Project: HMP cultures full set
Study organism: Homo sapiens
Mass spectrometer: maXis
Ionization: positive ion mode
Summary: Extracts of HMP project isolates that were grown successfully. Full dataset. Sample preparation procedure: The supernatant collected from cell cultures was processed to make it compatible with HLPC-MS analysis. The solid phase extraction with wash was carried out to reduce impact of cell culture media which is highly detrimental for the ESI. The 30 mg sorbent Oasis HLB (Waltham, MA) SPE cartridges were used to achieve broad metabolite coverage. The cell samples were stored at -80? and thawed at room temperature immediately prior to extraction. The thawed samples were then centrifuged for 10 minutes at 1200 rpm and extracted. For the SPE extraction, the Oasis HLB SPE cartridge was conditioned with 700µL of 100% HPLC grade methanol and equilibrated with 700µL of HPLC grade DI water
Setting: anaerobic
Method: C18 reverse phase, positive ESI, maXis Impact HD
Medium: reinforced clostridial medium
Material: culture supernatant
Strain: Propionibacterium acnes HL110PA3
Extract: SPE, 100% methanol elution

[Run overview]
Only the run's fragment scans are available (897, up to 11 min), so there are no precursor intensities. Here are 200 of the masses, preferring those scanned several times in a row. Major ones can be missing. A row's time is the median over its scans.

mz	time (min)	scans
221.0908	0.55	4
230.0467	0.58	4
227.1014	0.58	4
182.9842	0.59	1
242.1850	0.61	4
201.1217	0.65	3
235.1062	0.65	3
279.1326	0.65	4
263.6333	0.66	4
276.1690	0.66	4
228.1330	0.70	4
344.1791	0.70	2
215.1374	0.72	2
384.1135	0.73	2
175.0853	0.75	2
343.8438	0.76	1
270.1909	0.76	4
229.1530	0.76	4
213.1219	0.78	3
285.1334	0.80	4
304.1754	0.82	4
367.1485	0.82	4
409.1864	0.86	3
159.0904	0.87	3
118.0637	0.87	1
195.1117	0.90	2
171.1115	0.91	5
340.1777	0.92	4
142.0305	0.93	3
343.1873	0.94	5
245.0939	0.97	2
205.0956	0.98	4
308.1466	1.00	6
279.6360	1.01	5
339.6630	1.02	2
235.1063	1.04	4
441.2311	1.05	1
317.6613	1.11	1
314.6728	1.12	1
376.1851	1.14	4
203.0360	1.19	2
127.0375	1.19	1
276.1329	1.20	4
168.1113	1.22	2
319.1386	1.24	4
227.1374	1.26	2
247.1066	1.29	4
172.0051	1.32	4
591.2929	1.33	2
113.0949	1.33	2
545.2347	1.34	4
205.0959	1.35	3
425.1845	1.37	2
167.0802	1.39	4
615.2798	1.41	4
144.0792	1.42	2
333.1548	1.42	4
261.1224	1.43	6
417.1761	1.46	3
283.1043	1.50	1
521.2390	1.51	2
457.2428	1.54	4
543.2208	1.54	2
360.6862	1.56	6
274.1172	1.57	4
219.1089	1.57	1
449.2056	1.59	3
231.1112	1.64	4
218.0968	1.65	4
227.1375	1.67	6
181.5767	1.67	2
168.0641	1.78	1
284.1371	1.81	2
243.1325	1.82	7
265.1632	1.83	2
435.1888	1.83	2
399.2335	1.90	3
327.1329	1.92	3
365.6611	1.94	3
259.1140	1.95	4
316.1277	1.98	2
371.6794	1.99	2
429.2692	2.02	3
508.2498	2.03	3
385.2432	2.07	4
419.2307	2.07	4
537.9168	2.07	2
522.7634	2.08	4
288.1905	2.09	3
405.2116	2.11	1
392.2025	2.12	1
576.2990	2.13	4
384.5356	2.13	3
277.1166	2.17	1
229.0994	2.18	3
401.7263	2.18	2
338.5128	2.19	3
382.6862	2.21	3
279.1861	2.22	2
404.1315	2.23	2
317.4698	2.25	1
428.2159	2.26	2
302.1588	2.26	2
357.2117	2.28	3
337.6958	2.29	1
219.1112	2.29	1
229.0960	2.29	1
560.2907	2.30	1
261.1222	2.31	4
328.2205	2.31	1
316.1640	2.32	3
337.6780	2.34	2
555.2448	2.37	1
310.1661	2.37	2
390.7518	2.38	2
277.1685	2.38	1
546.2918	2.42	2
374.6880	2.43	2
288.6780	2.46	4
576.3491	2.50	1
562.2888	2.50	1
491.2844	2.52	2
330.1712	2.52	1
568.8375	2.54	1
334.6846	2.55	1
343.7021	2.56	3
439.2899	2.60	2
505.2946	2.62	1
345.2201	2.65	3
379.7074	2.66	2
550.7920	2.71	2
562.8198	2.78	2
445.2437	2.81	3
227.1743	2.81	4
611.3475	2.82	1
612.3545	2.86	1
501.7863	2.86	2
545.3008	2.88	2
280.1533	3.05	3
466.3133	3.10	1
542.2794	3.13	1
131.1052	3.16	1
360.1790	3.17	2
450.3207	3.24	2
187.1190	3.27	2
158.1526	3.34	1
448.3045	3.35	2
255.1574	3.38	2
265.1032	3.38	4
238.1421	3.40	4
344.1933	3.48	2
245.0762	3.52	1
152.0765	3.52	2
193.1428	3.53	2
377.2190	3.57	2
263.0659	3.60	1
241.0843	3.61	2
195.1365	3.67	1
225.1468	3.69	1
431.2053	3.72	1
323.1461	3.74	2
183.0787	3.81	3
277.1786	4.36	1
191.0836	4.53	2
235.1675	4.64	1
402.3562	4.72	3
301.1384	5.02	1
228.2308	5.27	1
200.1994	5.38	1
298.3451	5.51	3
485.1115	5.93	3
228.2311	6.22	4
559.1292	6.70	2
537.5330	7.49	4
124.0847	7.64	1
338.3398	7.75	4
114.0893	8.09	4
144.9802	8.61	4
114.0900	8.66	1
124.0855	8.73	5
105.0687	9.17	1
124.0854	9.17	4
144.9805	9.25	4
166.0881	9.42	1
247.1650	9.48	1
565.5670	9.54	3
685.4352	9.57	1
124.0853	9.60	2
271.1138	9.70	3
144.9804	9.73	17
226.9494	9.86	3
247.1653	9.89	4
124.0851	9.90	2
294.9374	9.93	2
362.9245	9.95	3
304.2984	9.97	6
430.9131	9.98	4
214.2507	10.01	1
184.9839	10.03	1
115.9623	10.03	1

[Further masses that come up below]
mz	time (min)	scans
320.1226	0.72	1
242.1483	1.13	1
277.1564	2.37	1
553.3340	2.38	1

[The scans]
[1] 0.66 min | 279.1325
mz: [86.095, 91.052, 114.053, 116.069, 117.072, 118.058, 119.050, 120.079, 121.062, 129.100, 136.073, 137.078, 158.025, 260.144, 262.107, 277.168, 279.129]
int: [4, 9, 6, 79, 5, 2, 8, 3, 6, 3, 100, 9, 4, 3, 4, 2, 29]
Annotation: [M+H]+ of tyrosyl-proline (C14H18N2O4); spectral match. NC(Cc1ccc(O)cc1)C(=O)N1CCCC1C(=O)O Regioisomers cannot be ruled out by MS2.
Assigned peaks:
116.069: C5H10NO2+ from *N1CCCC1C(=O)O
119.050: C8H7O+
262.107: C14H16NO4+ (loss of NH3)

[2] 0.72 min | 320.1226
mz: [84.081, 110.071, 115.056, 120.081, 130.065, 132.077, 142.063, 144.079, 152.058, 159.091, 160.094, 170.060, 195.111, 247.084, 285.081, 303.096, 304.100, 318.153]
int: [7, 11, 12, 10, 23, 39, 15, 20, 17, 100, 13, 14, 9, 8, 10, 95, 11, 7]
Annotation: Tentatively Tryptophyl-Aspartate, NC(Cc1c[nH]c2ccccc12)C(=O)NC(CC(=O)O)C(=O)O or a related isomer (C15H17N3O5, [M+H]+).
Assigned peaks:
84.081: C5H10N+
110.071: C5H8N3+
120.081: C8H10N+
130.065: C9H8N+
132.077: C4H10N3O2+
142.063: C10H8N+
152.058: C7H8N2O2+•
159.091: C10H11N2+
170.060: C11H8NO+
195.111: C10H15N2O2+
303.096: C15H15N2O5+ (loss of NH3)

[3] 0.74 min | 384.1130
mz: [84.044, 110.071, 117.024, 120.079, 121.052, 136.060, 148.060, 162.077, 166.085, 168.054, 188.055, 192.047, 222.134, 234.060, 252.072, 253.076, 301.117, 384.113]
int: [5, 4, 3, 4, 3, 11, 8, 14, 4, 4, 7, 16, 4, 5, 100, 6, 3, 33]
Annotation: Formula C14H17N5O8, ion [M+H]+. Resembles S-N6-succinyladenosine (O=C(O)CC(Nc1ncnc2c1ncn2C1OC(CO)C(O)C1O)C(=O)O) but not peak for peak; possibly an isomer.
Assigned peaks:
136.060: C4H10NO4+
148.060: C5H10NO4+
162.077: C7H8N5+
252.072: C9H10N5O4+
384.113: precursor

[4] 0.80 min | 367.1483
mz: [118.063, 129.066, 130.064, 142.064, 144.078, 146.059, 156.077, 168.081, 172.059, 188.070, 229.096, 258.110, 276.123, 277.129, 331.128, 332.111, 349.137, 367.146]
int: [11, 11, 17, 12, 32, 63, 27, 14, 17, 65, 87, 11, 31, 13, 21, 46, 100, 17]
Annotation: [M+H]+ of C17H22N2O7; probably 1-beta-D-Glucopyranosyl-L-tryptophan, NC(Cc1cn(C2OC(CO)C(O)C(O)C2O)c2ccccc12)C(=O)O or a near isomer.
Assigned peaks:
129.066: C5H9N2O2+
130.064: C9H8N+
142.064: C10H8N+
146.059: C9H8NO+
168.081: C12H10N+
172.059: C7H10NO4+
188.070: C11H10NO2+
229.096: C13H13N2O2+
276.123: C15H18NO4+ (loss of C2H5NO3)
331.128: C17H19N2O5+ (loss of 2 H2O)
332.111: C17H18NO6+ (loss of H2O + NH3)
349.137: C17H21N2O6+ (loss of H2O)
367.146: precursor

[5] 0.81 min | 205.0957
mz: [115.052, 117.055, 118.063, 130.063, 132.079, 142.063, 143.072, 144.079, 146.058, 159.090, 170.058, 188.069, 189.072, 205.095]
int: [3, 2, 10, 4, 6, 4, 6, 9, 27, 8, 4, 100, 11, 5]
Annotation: Putatively Tryptophan (C11H12N2O2, [M+H]+): NC(Cc1c[nH]c2ccccc12)C(=O)O Alternative with the same formula: O=C(O)CNCc1c[nH]c2ccccc12.
Assigned peaks:
132.079: C9H10N+ (loss of C2H3NO2)
159.090: C10H11N2+ (loss of CH2O2)
170.058: C11H8NO+ (loss of H2O + NH3)
188.069: C11H10NO2+ (loss of NH3)
205.095: precursor

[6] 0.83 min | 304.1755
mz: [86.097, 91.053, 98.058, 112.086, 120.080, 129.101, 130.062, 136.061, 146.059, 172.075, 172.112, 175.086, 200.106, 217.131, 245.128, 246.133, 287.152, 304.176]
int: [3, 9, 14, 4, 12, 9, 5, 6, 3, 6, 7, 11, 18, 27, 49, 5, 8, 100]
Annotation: [M+H]+ of C15H21N5O2; probably N=C(N)NCCCC1NC(=O)C(Cc2ccccc2)NC1=O or a near isomer.
Assigned peaks:
86.097: C5H12N+
112.086: C5H10N3+
120.080: C8H10N+
130.062: C4H8N3O2+
136.061: C5H6N5+
146.059: C9H8NO+
172.075: C11H10NO+
172.112: C12H14N+
175.086: C10H11N2O+
200.106: C13H14NO+
245.128: C14H17N2O2+ (loss of CH5N3)
304.176: precursor

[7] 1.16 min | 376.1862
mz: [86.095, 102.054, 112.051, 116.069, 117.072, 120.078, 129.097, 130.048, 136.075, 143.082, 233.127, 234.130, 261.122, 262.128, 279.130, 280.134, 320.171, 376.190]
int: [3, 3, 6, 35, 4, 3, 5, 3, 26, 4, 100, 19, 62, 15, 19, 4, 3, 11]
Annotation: [M+H]+ of C19H25N3O5; probably Pro-Tyr-Pro, O=C(NC(Cc1ccc(O)cc1)C(=O)N1CCCC1C(=O)O)C1CCCN1 or a near isomer.
Assigned peaks:
112.051: C4H6N3O+
116.069: C5H10NO2+
136.075: C8H10NO+
233.127: C13H17N2O2+
261.122: C14H17N2O3+
376.190: precursor

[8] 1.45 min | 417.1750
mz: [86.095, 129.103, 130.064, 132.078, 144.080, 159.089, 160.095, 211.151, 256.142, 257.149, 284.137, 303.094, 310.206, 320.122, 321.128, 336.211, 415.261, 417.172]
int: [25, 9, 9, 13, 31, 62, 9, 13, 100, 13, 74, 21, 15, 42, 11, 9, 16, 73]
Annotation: [M+H]+ of C20H24N4O6; probably O=C(O)CC(NC(=O)C(Cc1c[nH]c2ccccc12)NC(=O)C1CCCN1)C(=O)O or a near isomer.
Assigned peaks:
86.095: C5H12N+
129.103: C6H13N2O+
130.064: C9H8N+
144.080: C10H10N+
256.142: C12H20N2O4+•
257.149: C12H21N2O4+
284.137: C16H18N3O2+
320.122: C15H18N3O5+ (loss of C5H7NO)
417.172: precursor

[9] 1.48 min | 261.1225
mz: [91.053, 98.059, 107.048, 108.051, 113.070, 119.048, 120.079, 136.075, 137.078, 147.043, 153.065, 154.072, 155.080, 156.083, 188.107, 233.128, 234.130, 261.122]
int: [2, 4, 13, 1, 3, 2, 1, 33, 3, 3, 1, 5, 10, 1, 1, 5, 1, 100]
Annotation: [M+H]+ of C14H16N2O3. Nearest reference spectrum cyclo(tyrosyl-prolyl), O=C1C(Cc2ccc(O)cc2)N=C(O)C2CCCN12; the fit is partial, so an isomer is as likely.
Assigned peaks:
91.053: C7H7+
98.059: C5H8NO+
107.048: C7H7O+
113.070: C5H9N2O+
119.048: C8H7O+
136.075: C8H10NO+
147.043: C9H7O2+
153.065: C7H9N2O2+
154.072: C7H10N2O2+•
155.080: C7H11N2O2+
188.107: C12H14NO+ (loss of C2H3NO2)
233.128: C13H17N2O2+ (loss of CO)
261.122: precursor

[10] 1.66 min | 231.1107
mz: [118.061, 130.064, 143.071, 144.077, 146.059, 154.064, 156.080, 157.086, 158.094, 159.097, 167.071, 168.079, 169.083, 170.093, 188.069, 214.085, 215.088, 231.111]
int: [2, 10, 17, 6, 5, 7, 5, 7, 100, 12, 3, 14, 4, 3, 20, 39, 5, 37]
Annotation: Putatively Tetrahydroharman-3-carboxylic acid (C13H14N2O2, [M+H]+): CC1NC(C(=O)O)Cc2c1[nH]c1ccccc21 A positional isomer or stereoisomer could give the same spectrum.
Assigned peaks:
130.064: C9H8N+ indolylmethyl (quinolinium)
143.071: C10H9N+•
146.059: C9H8NO+ (loss of C4H7NO)
154.064: C11H8N+ (loss of C2H7NO2)
156.080: C11H10N+ (loss of C2H5NO2)
168.079: C12H10N+ (loss of CH5NO2)
188.069: C11H10NO2+ (loss of C2H5N)
214.085: C13H12NO2+ (loss of NH3)
231.111: precursor

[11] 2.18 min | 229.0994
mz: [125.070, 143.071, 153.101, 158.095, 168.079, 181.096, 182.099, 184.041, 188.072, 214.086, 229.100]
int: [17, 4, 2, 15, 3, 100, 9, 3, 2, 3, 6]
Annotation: Tentatively cyclo(methionylpropyl), CSCCC1NC(=O)C2CCCN2C1=O or a related isomer (C10H16N2O2S, [M+H]+).
Assigned peaks:
125.070: C6H9N2O+
181.096: C9H13N2O2+ (loss of CH4S)
229.100: precursor

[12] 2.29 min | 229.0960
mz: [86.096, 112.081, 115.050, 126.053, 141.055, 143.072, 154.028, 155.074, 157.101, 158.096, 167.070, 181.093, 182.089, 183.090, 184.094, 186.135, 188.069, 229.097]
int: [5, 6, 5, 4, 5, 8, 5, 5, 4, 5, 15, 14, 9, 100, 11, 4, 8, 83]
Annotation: [M+H]+ of C13H12N2O2; best candidate, uncertain: CC1=NC(C(=O)O)Cc2c1[nH]c1ccccc21. This scan alone may not settle the call.
Assigned peaks:
115.050: C4H7N2O2+
158.096: C11H12N+ (loss of C2HNO2)
183.090: C12H11N2+ (loss of CH2O2)
188.069: C11H10NO2+ (loss of C2H3N)
229.097: precursor
Possible structures for C13H12N2O2 [M+H]+ (probability):
0.56 CC1=NC(C(=O)O)Cc2c1[nH]c1ccccc21
0.44 none of these

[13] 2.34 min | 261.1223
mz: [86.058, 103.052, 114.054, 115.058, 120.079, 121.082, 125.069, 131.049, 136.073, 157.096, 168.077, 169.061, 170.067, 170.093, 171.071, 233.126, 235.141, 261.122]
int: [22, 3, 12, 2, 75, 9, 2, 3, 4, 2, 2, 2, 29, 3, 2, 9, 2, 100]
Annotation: Formula C14H16N2O3, ion [M+H]+. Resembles cyclo(Phe-4-Hyp) (O=C1NC(Cc2ccccc2)C(=O)N2CC(O)CC12) but not peak for peak; possibly an isomer.
Assigned peaks:
114.054: C5H8NO2+
120.079: C8H10N+
131.049: C9H7O+
170.067: C7H10N2O3+•
233.126: C13H17N2O2+ (loss of CO)
261.122: precursor

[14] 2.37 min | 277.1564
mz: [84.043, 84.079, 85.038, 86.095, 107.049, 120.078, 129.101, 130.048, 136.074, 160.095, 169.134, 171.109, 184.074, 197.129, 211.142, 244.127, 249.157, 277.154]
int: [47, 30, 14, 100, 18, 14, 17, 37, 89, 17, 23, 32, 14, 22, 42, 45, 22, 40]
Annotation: Tentatively Cyclo(Tyr-Leu), CC(C)CC1NC(=O)C(Cc2ccc(O)cc2)NC1=O or a related isomer (C15H20N2O3, [M+H]+).
Assigned peaks:
85.038: C3H5N2O+
86.095: C5H12N+
107.049: C7H7O+
136.074: C8H10NO+
197.129: C10H17N2O2+ (loss of C5H4O)
211.142: C11H19N2O2+ (loss of C4H2O)
277.154: precursor
Possible structures for C15H20N2O3 [M+H]+ (probability):
0.41 Cyclo(Tyr-Leu), CC(C)CC1NC(=O)C(Cc2ccc(O)cc2)NC1=O
0.11 CCC(C)C1NC(=O)C(Cc2ccc(O)cc2)NC1=O
0.48 none of these

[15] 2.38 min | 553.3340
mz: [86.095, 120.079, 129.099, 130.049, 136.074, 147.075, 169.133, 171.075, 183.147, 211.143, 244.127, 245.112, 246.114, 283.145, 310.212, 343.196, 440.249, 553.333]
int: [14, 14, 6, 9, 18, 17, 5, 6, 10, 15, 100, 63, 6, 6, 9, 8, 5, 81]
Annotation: Tentatively CC(C)CC(N)C(=O)N1CCCC1C(=O)NC(C(=O)N1CCCC1C(=O)NC(CCC(N)=O)C(=O)O)C(C)C or a related isomer (C26H44N6O7, [M+H]+).
Assigned peaks:
86.095: C5H12N+
120.079: C8H10N+
130.049: C5H8NO3+
136.074: C6H8N4+•
169.133: C9H17N2O+
171.075: C7H11N2O3+
211.143: C11H19N2O2+
244.127: C10H18N3O4+
283.145: C17H19N2O2+
310.212: C16H28N3O3+
343.196: C15H27N4O5+
440.249: C20H34N5O6+

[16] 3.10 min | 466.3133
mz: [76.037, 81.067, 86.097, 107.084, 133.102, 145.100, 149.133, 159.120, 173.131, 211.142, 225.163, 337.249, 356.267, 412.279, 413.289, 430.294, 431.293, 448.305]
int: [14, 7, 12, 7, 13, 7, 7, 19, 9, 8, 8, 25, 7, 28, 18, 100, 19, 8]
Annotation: Tentatively glycohyocholic acid, CC(CCC(=O)NCC(=O)O)C1CCC2C3C(O)C(O)C4CC(O)CCC4(C)C3CCC12C or a related isomer (C26H43NO6, [M+H]+). Likely class: Steroids and steroid derivatives.
Assigned peaks:
86.097: C5H12N+
133.102: C10H13+
145.100: C11H13+
149.133: C11H17+
173.131: C13H17+
225.163: C17H21+
337.249: C24H33O+
412.279: C23H40O6+•
413.289: C23H41O6+ (loss of C3H3N)
430.294: C26H40NO4+ (loss of 2 H2O)
448.305: C26H42NO5+ (loss of H2O)

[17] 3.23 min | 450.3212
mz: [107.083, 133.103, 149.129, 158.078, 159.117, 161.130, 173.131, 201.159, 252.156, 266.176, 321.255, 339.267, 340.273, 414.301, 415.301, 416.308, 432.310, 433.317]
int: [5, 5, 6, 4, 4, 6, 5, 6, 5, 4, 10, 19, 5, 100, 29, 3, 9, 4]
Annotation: Glycoursodeoxycholic acid, CC(CCC(=O)NCC(=O)O)C1CCC2C3C(O)CC4CC(O)CCC4(C)C3CCC12C or a close isomer (C26H43NO5, [M+H]+).
Assigned peaks:
159.117: C12H15+
173.131: C13H17+
321.255: C24H33+
339.267: C24H35O+
414.301: C26H40NO3+ (loss of 2 H2O)
432.310: C26H42NO4+ (loss of H2O)

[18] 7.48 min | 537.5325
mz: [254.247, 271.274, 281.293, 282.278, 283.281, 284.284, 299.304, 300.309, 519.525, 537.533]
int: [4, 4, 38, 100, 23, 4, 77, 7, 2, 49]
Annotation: Tentatively N-[2-(hexadecanoylamino)ethyl]hexadecanamide, CCCCCCCCCCCCCCCC(=O)NCCNC(=O)CCCCCCCCCCCCCCC or a related isomer (C34H68N2O2, [M+H]+). Likely class: Fatty Acyls.
Assigned peaks:
281.293: C18H37N2+
282.278: C18H36NO+
299.304: C18H39N2O+
537.533: precursor

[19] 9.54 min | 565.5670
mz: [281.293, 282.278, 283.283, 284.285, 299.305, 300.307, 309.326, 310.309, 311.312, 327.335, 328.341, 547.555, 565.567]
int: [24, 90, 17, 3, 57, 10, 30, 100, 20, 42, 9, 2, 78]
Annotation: [M+H]+ of C36H72N2O2; probably N-[2-(hexadecanoylamino)ethyl]octadecanamide, CCCCCCCCCCCCCCCCCC(=O)NCCNC(=O)CCCCCCCCCCCCCCC or a near isomer.
Assigned peaks:
281.293: C18H37N2+
282.278: C18H36NO+
299.305: C18H39N2O+
309.326: C20H41N2+
310.309: C20H40NO+
327.335: C20H43N2O+
565.567: precursor

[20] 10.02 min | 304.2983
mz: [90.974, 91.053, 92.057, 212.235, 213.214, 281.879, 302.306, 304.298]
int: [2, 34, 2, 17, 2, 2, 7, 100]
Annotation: Benzododecinium, CCCCCCCCCCCC[N+](C)(C)Cc1ccccc1 or a close isomer (C21H38N, [M]+).
Assigned peaks:
91.053: C7H7+
212.235: C14H30N+ (loss of C7H8)
304.298: precursor

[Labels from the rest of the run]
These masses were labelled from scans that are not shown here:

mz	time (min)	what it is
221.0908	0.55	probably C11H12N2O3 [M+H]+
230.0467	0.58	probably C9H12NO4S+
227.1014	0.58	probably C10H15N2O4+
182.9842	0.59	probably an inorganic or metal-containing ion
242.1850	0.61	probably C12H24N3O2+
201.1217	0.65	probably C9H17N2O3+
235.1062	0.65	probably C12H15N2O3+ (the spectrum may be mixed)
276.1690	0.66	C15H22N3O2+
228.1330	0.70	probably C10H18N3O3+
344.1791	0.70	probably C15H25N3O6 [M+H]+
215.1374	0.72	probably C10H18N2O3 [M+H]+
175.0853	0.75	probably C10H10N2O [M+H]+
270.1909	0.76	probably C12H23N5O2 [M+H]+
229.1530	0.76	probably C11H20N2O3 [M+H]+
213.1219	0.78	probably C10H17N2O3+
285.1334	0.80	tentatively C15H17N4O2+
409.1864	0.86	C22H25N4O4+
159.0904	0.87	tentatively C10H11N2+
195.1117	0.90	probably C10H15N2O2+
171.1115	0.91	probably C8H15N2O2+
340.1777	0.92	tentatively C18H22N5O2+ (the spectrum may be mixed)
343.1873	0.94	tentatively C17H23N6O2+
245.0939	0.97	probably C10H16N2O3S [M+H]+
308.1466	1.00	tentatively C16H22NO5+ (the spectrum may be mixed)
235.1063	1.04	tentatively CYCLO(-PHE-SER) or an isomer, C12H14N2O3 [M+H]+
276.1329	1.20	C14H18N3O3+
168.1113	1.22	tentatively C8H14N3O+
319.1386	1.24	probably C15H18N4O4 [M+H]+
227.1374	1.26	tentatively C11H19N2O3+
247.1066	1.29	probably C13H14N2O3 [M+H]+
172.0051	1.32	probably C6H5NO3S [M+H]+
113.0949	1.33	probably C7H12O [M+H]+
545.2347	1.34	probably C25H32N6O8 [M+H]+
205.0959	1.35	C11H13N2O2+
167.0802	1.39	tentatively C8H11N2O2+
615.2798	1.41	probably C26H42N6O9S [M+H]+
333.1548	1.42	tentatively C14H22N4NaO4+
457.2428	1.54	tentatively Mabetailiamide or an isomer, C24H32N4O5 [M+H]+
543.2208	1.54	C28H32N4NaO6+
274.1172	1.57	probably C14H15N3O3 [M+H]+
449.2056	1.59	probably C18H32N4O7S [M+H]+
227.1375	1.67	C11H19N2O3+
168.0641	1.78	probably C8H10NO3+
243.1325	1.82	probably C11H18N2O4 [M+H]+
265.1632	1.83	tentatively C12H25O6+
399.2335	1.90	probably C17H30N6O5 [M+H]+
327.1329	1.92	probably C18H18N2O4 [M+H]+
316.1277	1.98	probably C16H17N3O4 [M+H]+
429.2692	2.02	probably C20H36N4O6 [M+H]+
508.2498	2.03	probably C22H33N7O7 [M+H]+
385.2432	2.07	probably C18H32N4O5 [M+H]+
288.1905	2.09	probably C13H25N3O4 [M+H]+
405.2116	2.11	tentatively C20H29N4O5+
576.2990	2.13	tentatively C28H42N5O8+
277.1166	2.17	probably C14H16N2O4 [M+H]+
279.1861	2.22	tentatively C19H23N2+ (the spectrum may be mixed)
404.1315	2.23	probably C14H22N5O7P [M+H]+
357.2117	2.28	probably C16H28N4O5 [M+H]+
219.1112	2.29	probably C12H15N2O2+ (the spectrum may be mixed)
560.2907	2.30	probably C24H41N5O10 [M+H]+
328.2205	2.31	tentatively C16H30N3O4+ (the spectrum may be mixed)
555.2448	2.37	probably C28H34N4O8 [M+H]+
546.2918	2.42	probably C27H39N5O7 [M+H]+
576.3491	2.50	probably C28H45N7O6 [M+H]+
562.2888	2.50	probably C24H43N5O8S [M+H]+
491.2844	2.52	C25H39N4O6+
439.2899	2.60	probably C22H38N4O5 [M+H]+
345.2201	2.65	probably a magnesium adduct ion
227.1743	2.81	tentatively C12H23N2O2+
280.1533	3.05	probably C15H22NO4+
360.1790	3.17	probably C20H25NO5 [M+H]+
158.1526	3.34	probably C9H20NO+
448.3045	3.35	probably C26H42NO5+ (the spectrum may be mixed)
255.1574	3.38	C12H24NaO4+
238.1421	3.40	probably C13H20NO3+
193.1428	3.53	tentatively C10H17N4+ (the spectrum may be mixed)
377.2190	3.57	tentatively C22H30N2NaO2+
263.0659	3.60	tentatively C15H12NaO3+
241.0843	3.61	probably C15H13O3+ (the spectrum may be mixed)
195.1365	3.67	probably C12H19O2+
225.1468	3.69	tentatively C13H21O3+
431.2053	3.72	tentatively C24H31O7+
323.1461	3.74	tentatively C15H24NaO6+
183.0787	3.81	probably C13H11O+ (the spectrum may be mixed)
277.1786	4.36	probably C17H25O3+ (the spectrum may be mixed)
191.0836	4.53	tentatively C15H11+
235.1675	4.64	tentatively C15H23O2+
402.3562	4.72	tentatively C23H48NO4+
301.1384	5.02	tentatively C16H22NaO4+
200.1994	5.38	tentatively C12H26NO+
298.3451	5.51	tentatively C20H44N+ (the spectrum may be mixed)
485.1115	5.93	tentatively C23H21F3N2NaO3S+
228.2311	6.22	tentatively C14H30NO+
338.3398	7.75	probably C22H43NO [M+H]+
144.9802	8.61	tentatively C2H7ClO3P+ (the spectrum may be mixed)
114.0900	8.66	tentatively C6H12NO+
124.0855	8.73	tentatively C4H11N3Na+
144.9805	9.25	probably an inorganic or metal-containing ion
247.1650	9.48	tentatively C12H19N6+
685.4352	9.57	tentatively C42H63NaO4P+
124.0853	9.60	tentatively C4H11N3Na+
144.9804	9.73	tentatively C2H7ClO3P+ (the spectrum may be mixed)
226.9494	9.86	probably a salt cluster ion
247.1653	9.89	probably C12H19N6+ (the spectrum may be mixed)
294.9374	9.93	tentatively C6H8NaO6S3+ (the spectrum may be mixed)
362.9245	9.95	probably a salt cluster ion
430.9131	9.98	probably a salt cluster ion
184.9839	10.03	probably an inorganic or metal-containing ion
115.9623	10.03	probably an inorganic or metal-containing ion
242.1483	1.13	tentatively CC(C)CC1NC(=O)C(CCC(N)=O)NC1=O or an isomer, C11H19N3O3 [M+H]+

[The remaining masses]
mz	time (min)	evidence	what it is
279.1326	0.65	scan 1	putatively tyrosyl-proline, C14H18N2O4 [M+H]+
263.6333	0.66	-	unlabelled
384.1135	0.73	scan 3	tentatively S-N6-succinyladenosine or an isomer, C14H17N5O8 [M+H]+
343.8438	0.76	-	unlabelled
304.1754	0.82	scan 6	likely N=C(N)NCCCC1NC(=O)C(Cc2ccccc2)NC1=O or an isomer, C15H21N5O2 [M+H]+
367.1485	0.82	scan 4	likely 1-beta-D-Glucopyranosyl-L-tryptophan or an isomer, C17H22N2O7 [M+H]+
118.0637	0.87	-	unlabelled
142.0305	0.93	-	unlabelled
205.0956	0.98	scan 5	putatively Tryptophan or an isomer, C11H12N2O2 [M+H]+
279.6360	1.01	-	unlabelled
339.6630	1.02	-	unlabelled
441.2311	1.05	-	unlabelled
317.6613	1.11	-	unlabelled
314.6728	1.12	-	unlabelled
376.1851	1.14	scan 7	likely Pro-Tyr-Pro or an isomer, C19H25N3O5 [M+H]+
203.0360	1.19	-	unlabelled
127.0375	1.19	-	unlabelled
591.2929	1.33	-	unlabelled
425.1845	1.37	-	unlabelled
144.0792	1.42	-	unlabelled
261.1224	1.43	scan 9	tentatively cyclo(tyrosyl-prolyl) or an isomer, C14H16N2O3 [M+H]+
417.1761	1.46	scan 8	likely O=C(O)CC(NC(=O)C(Cc1c[nH]c2ccccc12)NC(=O)C1CCCN1)C(=O)O or an isomer, C20H24N4O6 [M+H]+
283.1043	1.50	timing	probably [M+Na]+ of the molecule that gives 261.1224 (tentatively cyclo(tyrosyl-prolyl) or an isomer)
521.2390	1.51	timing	probably [2M+H]+ of the molecule that gives 261.1224 (tentatively cyclo(tyrosyl-prolyl) or an isomer)
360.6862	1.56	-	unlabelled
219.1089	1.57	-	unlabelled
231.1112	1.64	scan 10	putatively Tetrahydroharman-3-carboxylic acid, C13H14N2O2 [M+H]+
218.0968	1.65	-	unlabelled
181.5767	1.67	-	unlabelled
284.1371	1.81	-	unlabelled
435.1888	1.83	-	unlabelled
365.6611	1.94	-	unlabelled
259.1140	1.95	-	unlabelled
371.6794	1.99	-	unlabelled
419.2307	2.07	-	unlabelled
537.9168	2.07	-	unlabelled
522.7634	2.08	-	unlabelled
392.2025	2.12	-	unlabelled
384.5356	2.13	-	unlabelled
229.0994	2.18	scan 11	tentatively cyclo(methionylpropyl) or an isomer, C10H16N2O2S [M+H]+
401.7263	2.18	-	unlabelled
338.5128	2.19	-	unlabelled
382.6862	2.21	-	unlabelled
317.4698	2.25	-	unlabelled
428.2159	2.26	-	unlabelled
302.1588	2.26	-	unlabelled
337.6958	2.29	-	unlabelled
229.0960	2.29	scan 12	tentatively CC1=NC(C(=O)O)Cc2c1[nH]c1ccccc21, C13H12N2O2 [M+H]+
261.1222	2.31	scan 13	tentatively cyclo(Phe-4-Hyp) or an isomer, C14H16N2O3 [M+H]+
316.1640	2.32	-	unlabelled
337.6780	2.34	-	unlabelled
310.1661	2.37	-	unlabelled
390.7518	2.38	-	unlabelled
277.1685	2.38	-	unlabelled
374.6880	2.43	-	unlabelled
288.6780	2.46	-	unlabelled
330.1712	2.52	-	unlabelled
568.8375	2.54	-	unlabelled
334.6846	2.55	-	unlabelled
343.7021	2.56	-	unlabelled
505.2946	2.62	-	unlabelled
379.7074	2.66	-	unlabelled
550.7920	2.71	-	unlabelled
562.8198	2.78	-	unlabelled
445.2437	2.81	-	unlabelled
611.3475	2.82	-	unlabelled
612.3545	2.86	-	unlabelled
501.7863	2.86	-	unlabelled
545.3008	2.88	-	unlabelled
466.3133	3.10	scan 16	tentatively glycohyocholic acid or an isomer, C26H43NO6 [M+H]+
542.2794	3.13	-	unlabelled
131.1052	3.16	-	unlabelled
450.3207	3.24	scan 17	Glycoursodeoxycholic acid or an isomer, C26H43NO5 [M+H]+
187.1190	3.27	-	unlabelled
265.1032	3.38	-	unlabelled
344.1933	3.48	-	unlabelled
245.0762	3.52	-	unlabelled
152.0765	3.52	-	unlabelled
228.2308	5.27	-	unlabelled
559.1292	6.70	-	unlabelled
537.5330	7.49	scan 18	tentatively N-[2-(hexadecanoylamino)ethyl]hexadecanamide or an isomer, C34H68N2O2 [M+H]+, usually a lab contaminant
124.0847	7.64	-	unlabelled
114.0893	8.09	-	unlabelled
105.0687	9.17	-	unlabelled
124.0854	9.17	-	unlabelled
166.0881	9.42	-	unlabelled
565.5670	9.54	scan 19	likely N-[2-(hexadecanoylamino)ethyl]octadecanamide or an isomer, C36H72N2O2 [M+H]+, usually a lab contaminant
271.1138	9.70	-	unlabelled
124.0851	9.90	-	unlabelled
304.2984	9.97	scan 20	Benzododecinium or an isomer, C21H38N [M]+, usually a lab contaminant
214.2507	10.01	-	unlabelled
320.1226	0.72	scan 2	tentatively Tryptophyl-Aspartate or an isomer, C15H17N3O5 [M+H]+
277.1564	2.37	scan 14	tentatively Cyclo(Tyr-Leu) or an isomer, C15H20N2O3 [M+H]+
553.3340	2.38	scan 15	tentatively CC(C)CC(N)C(=O)N1CCCC1C(=O)NC(C(=O)N1CCCC1C(=O)NC(CCC(N)=O)C(=O)O)C(C)C or an isomer, C26H44N6O7 [M+H]+

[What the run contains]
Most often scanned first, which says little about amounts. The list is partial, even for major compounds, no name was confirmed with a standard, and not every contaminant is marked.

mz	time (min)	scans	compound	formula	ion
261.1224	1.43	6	tentatively cyclo(tyrosyl-prolyl) or an isomer	C14H16N2O3	[M+H]+
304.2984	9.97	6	Benzododecinium or an isomer, usually a lab contaminant	C21H38N	[M]+
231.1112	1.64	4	putatively Tetrahydroharman-3-carboxylic acid	C13H14N2O2	[M+H]+
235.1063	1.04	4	tentatively CYCLO(-PHE-SER) or an isomer	C12H14N2O3	[M+H]+
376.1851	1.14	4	likely Pro-Tyr-Pro or an isomer	C19H25N3O5	[M+H]+
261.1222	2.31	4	tentatively cyclo(Phe-4-Hyp) or an isomer	C14H16N2O3	[M+H]+
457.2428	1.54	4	tentatively Mabetailiamide or an isomer	C24H32N4O5	[M+H]+
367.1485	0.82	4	likely 1-beta-D-Glucopyranosyl-L-tryptophan or an isomer	C17H22N2O7	[M+H]+
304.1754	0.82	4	likely N=C(N)NCCCC1NC(=O)C(Cc2ccccc2)NC1=O or an isomer	C15H21N5O2	[M+H]+
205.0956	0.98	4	putatively Tryptophan or an isomer	C11H12N2O2	[M+H]+
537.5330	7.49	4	tentatively N-[2-(hexadecanoylamino)ethyl]hexadecanamide or an isomer, usually a lab contaminant	C34H68N2O2	[M+H]+
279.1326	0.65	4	putatively tyrosyl-proline	C14H18N2O4	[M+H]+
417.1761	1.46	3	likely O=C(O)CC(NC(=O)C(Cc1c[nH]c2ccccc12)NC(=O)C1CCCN1)C(=O)O or an isomer	C20H24N4O6	[M+H]+
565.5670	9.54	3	likely N-[2-(hexadecanoylamino)ethyl]octadecanamide or an isomer, usually a lab contaminant	C36H72N2O2	[M+H]+
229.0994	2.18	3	tentatively cyclo(methionylpropyl) or an isomer	C10H16N2O2S	[M+H]+
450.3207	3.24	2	Glycoursodeoxycholic acid or an isomer	C26H43NO5	[M+H]+
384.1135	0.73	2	tentatively S-N6-succinyladenosine or an isomer	C14H17N5O8	[M+H]+
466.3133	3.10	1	tentatively glycohyocholic acid or an isomer	C26H43NO6	[M+H]+
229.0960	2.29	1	tentatively CC1=NC(C(=O)O)Cc2c1[nH]c1ccccc21	C13H12N2O2	[M+H]+
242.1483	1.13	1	tentatively CC(C)CC1NC(=O)C(CCC(N)=O)NC1=O or an isomer	C11H19N3O3	[M+H]+
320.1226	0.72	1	tentatively Tryptophyl-Aspartate or an isomer	C15H17N3O5	[M+H]+
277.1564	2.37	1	tentatively Cyclo(Tyr-Leu) or an isomer	C15H20N2O3	[M+H]+
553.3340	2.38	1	tentatively CC(C)CC(N)C(=O)N1CCCC1C(=O)NC(C(=O)N1CCCC1C(=O)NC(CCC(N)=O)C(=O)O)C(C)C or an isomer	C26H44N6O7	[M+H]+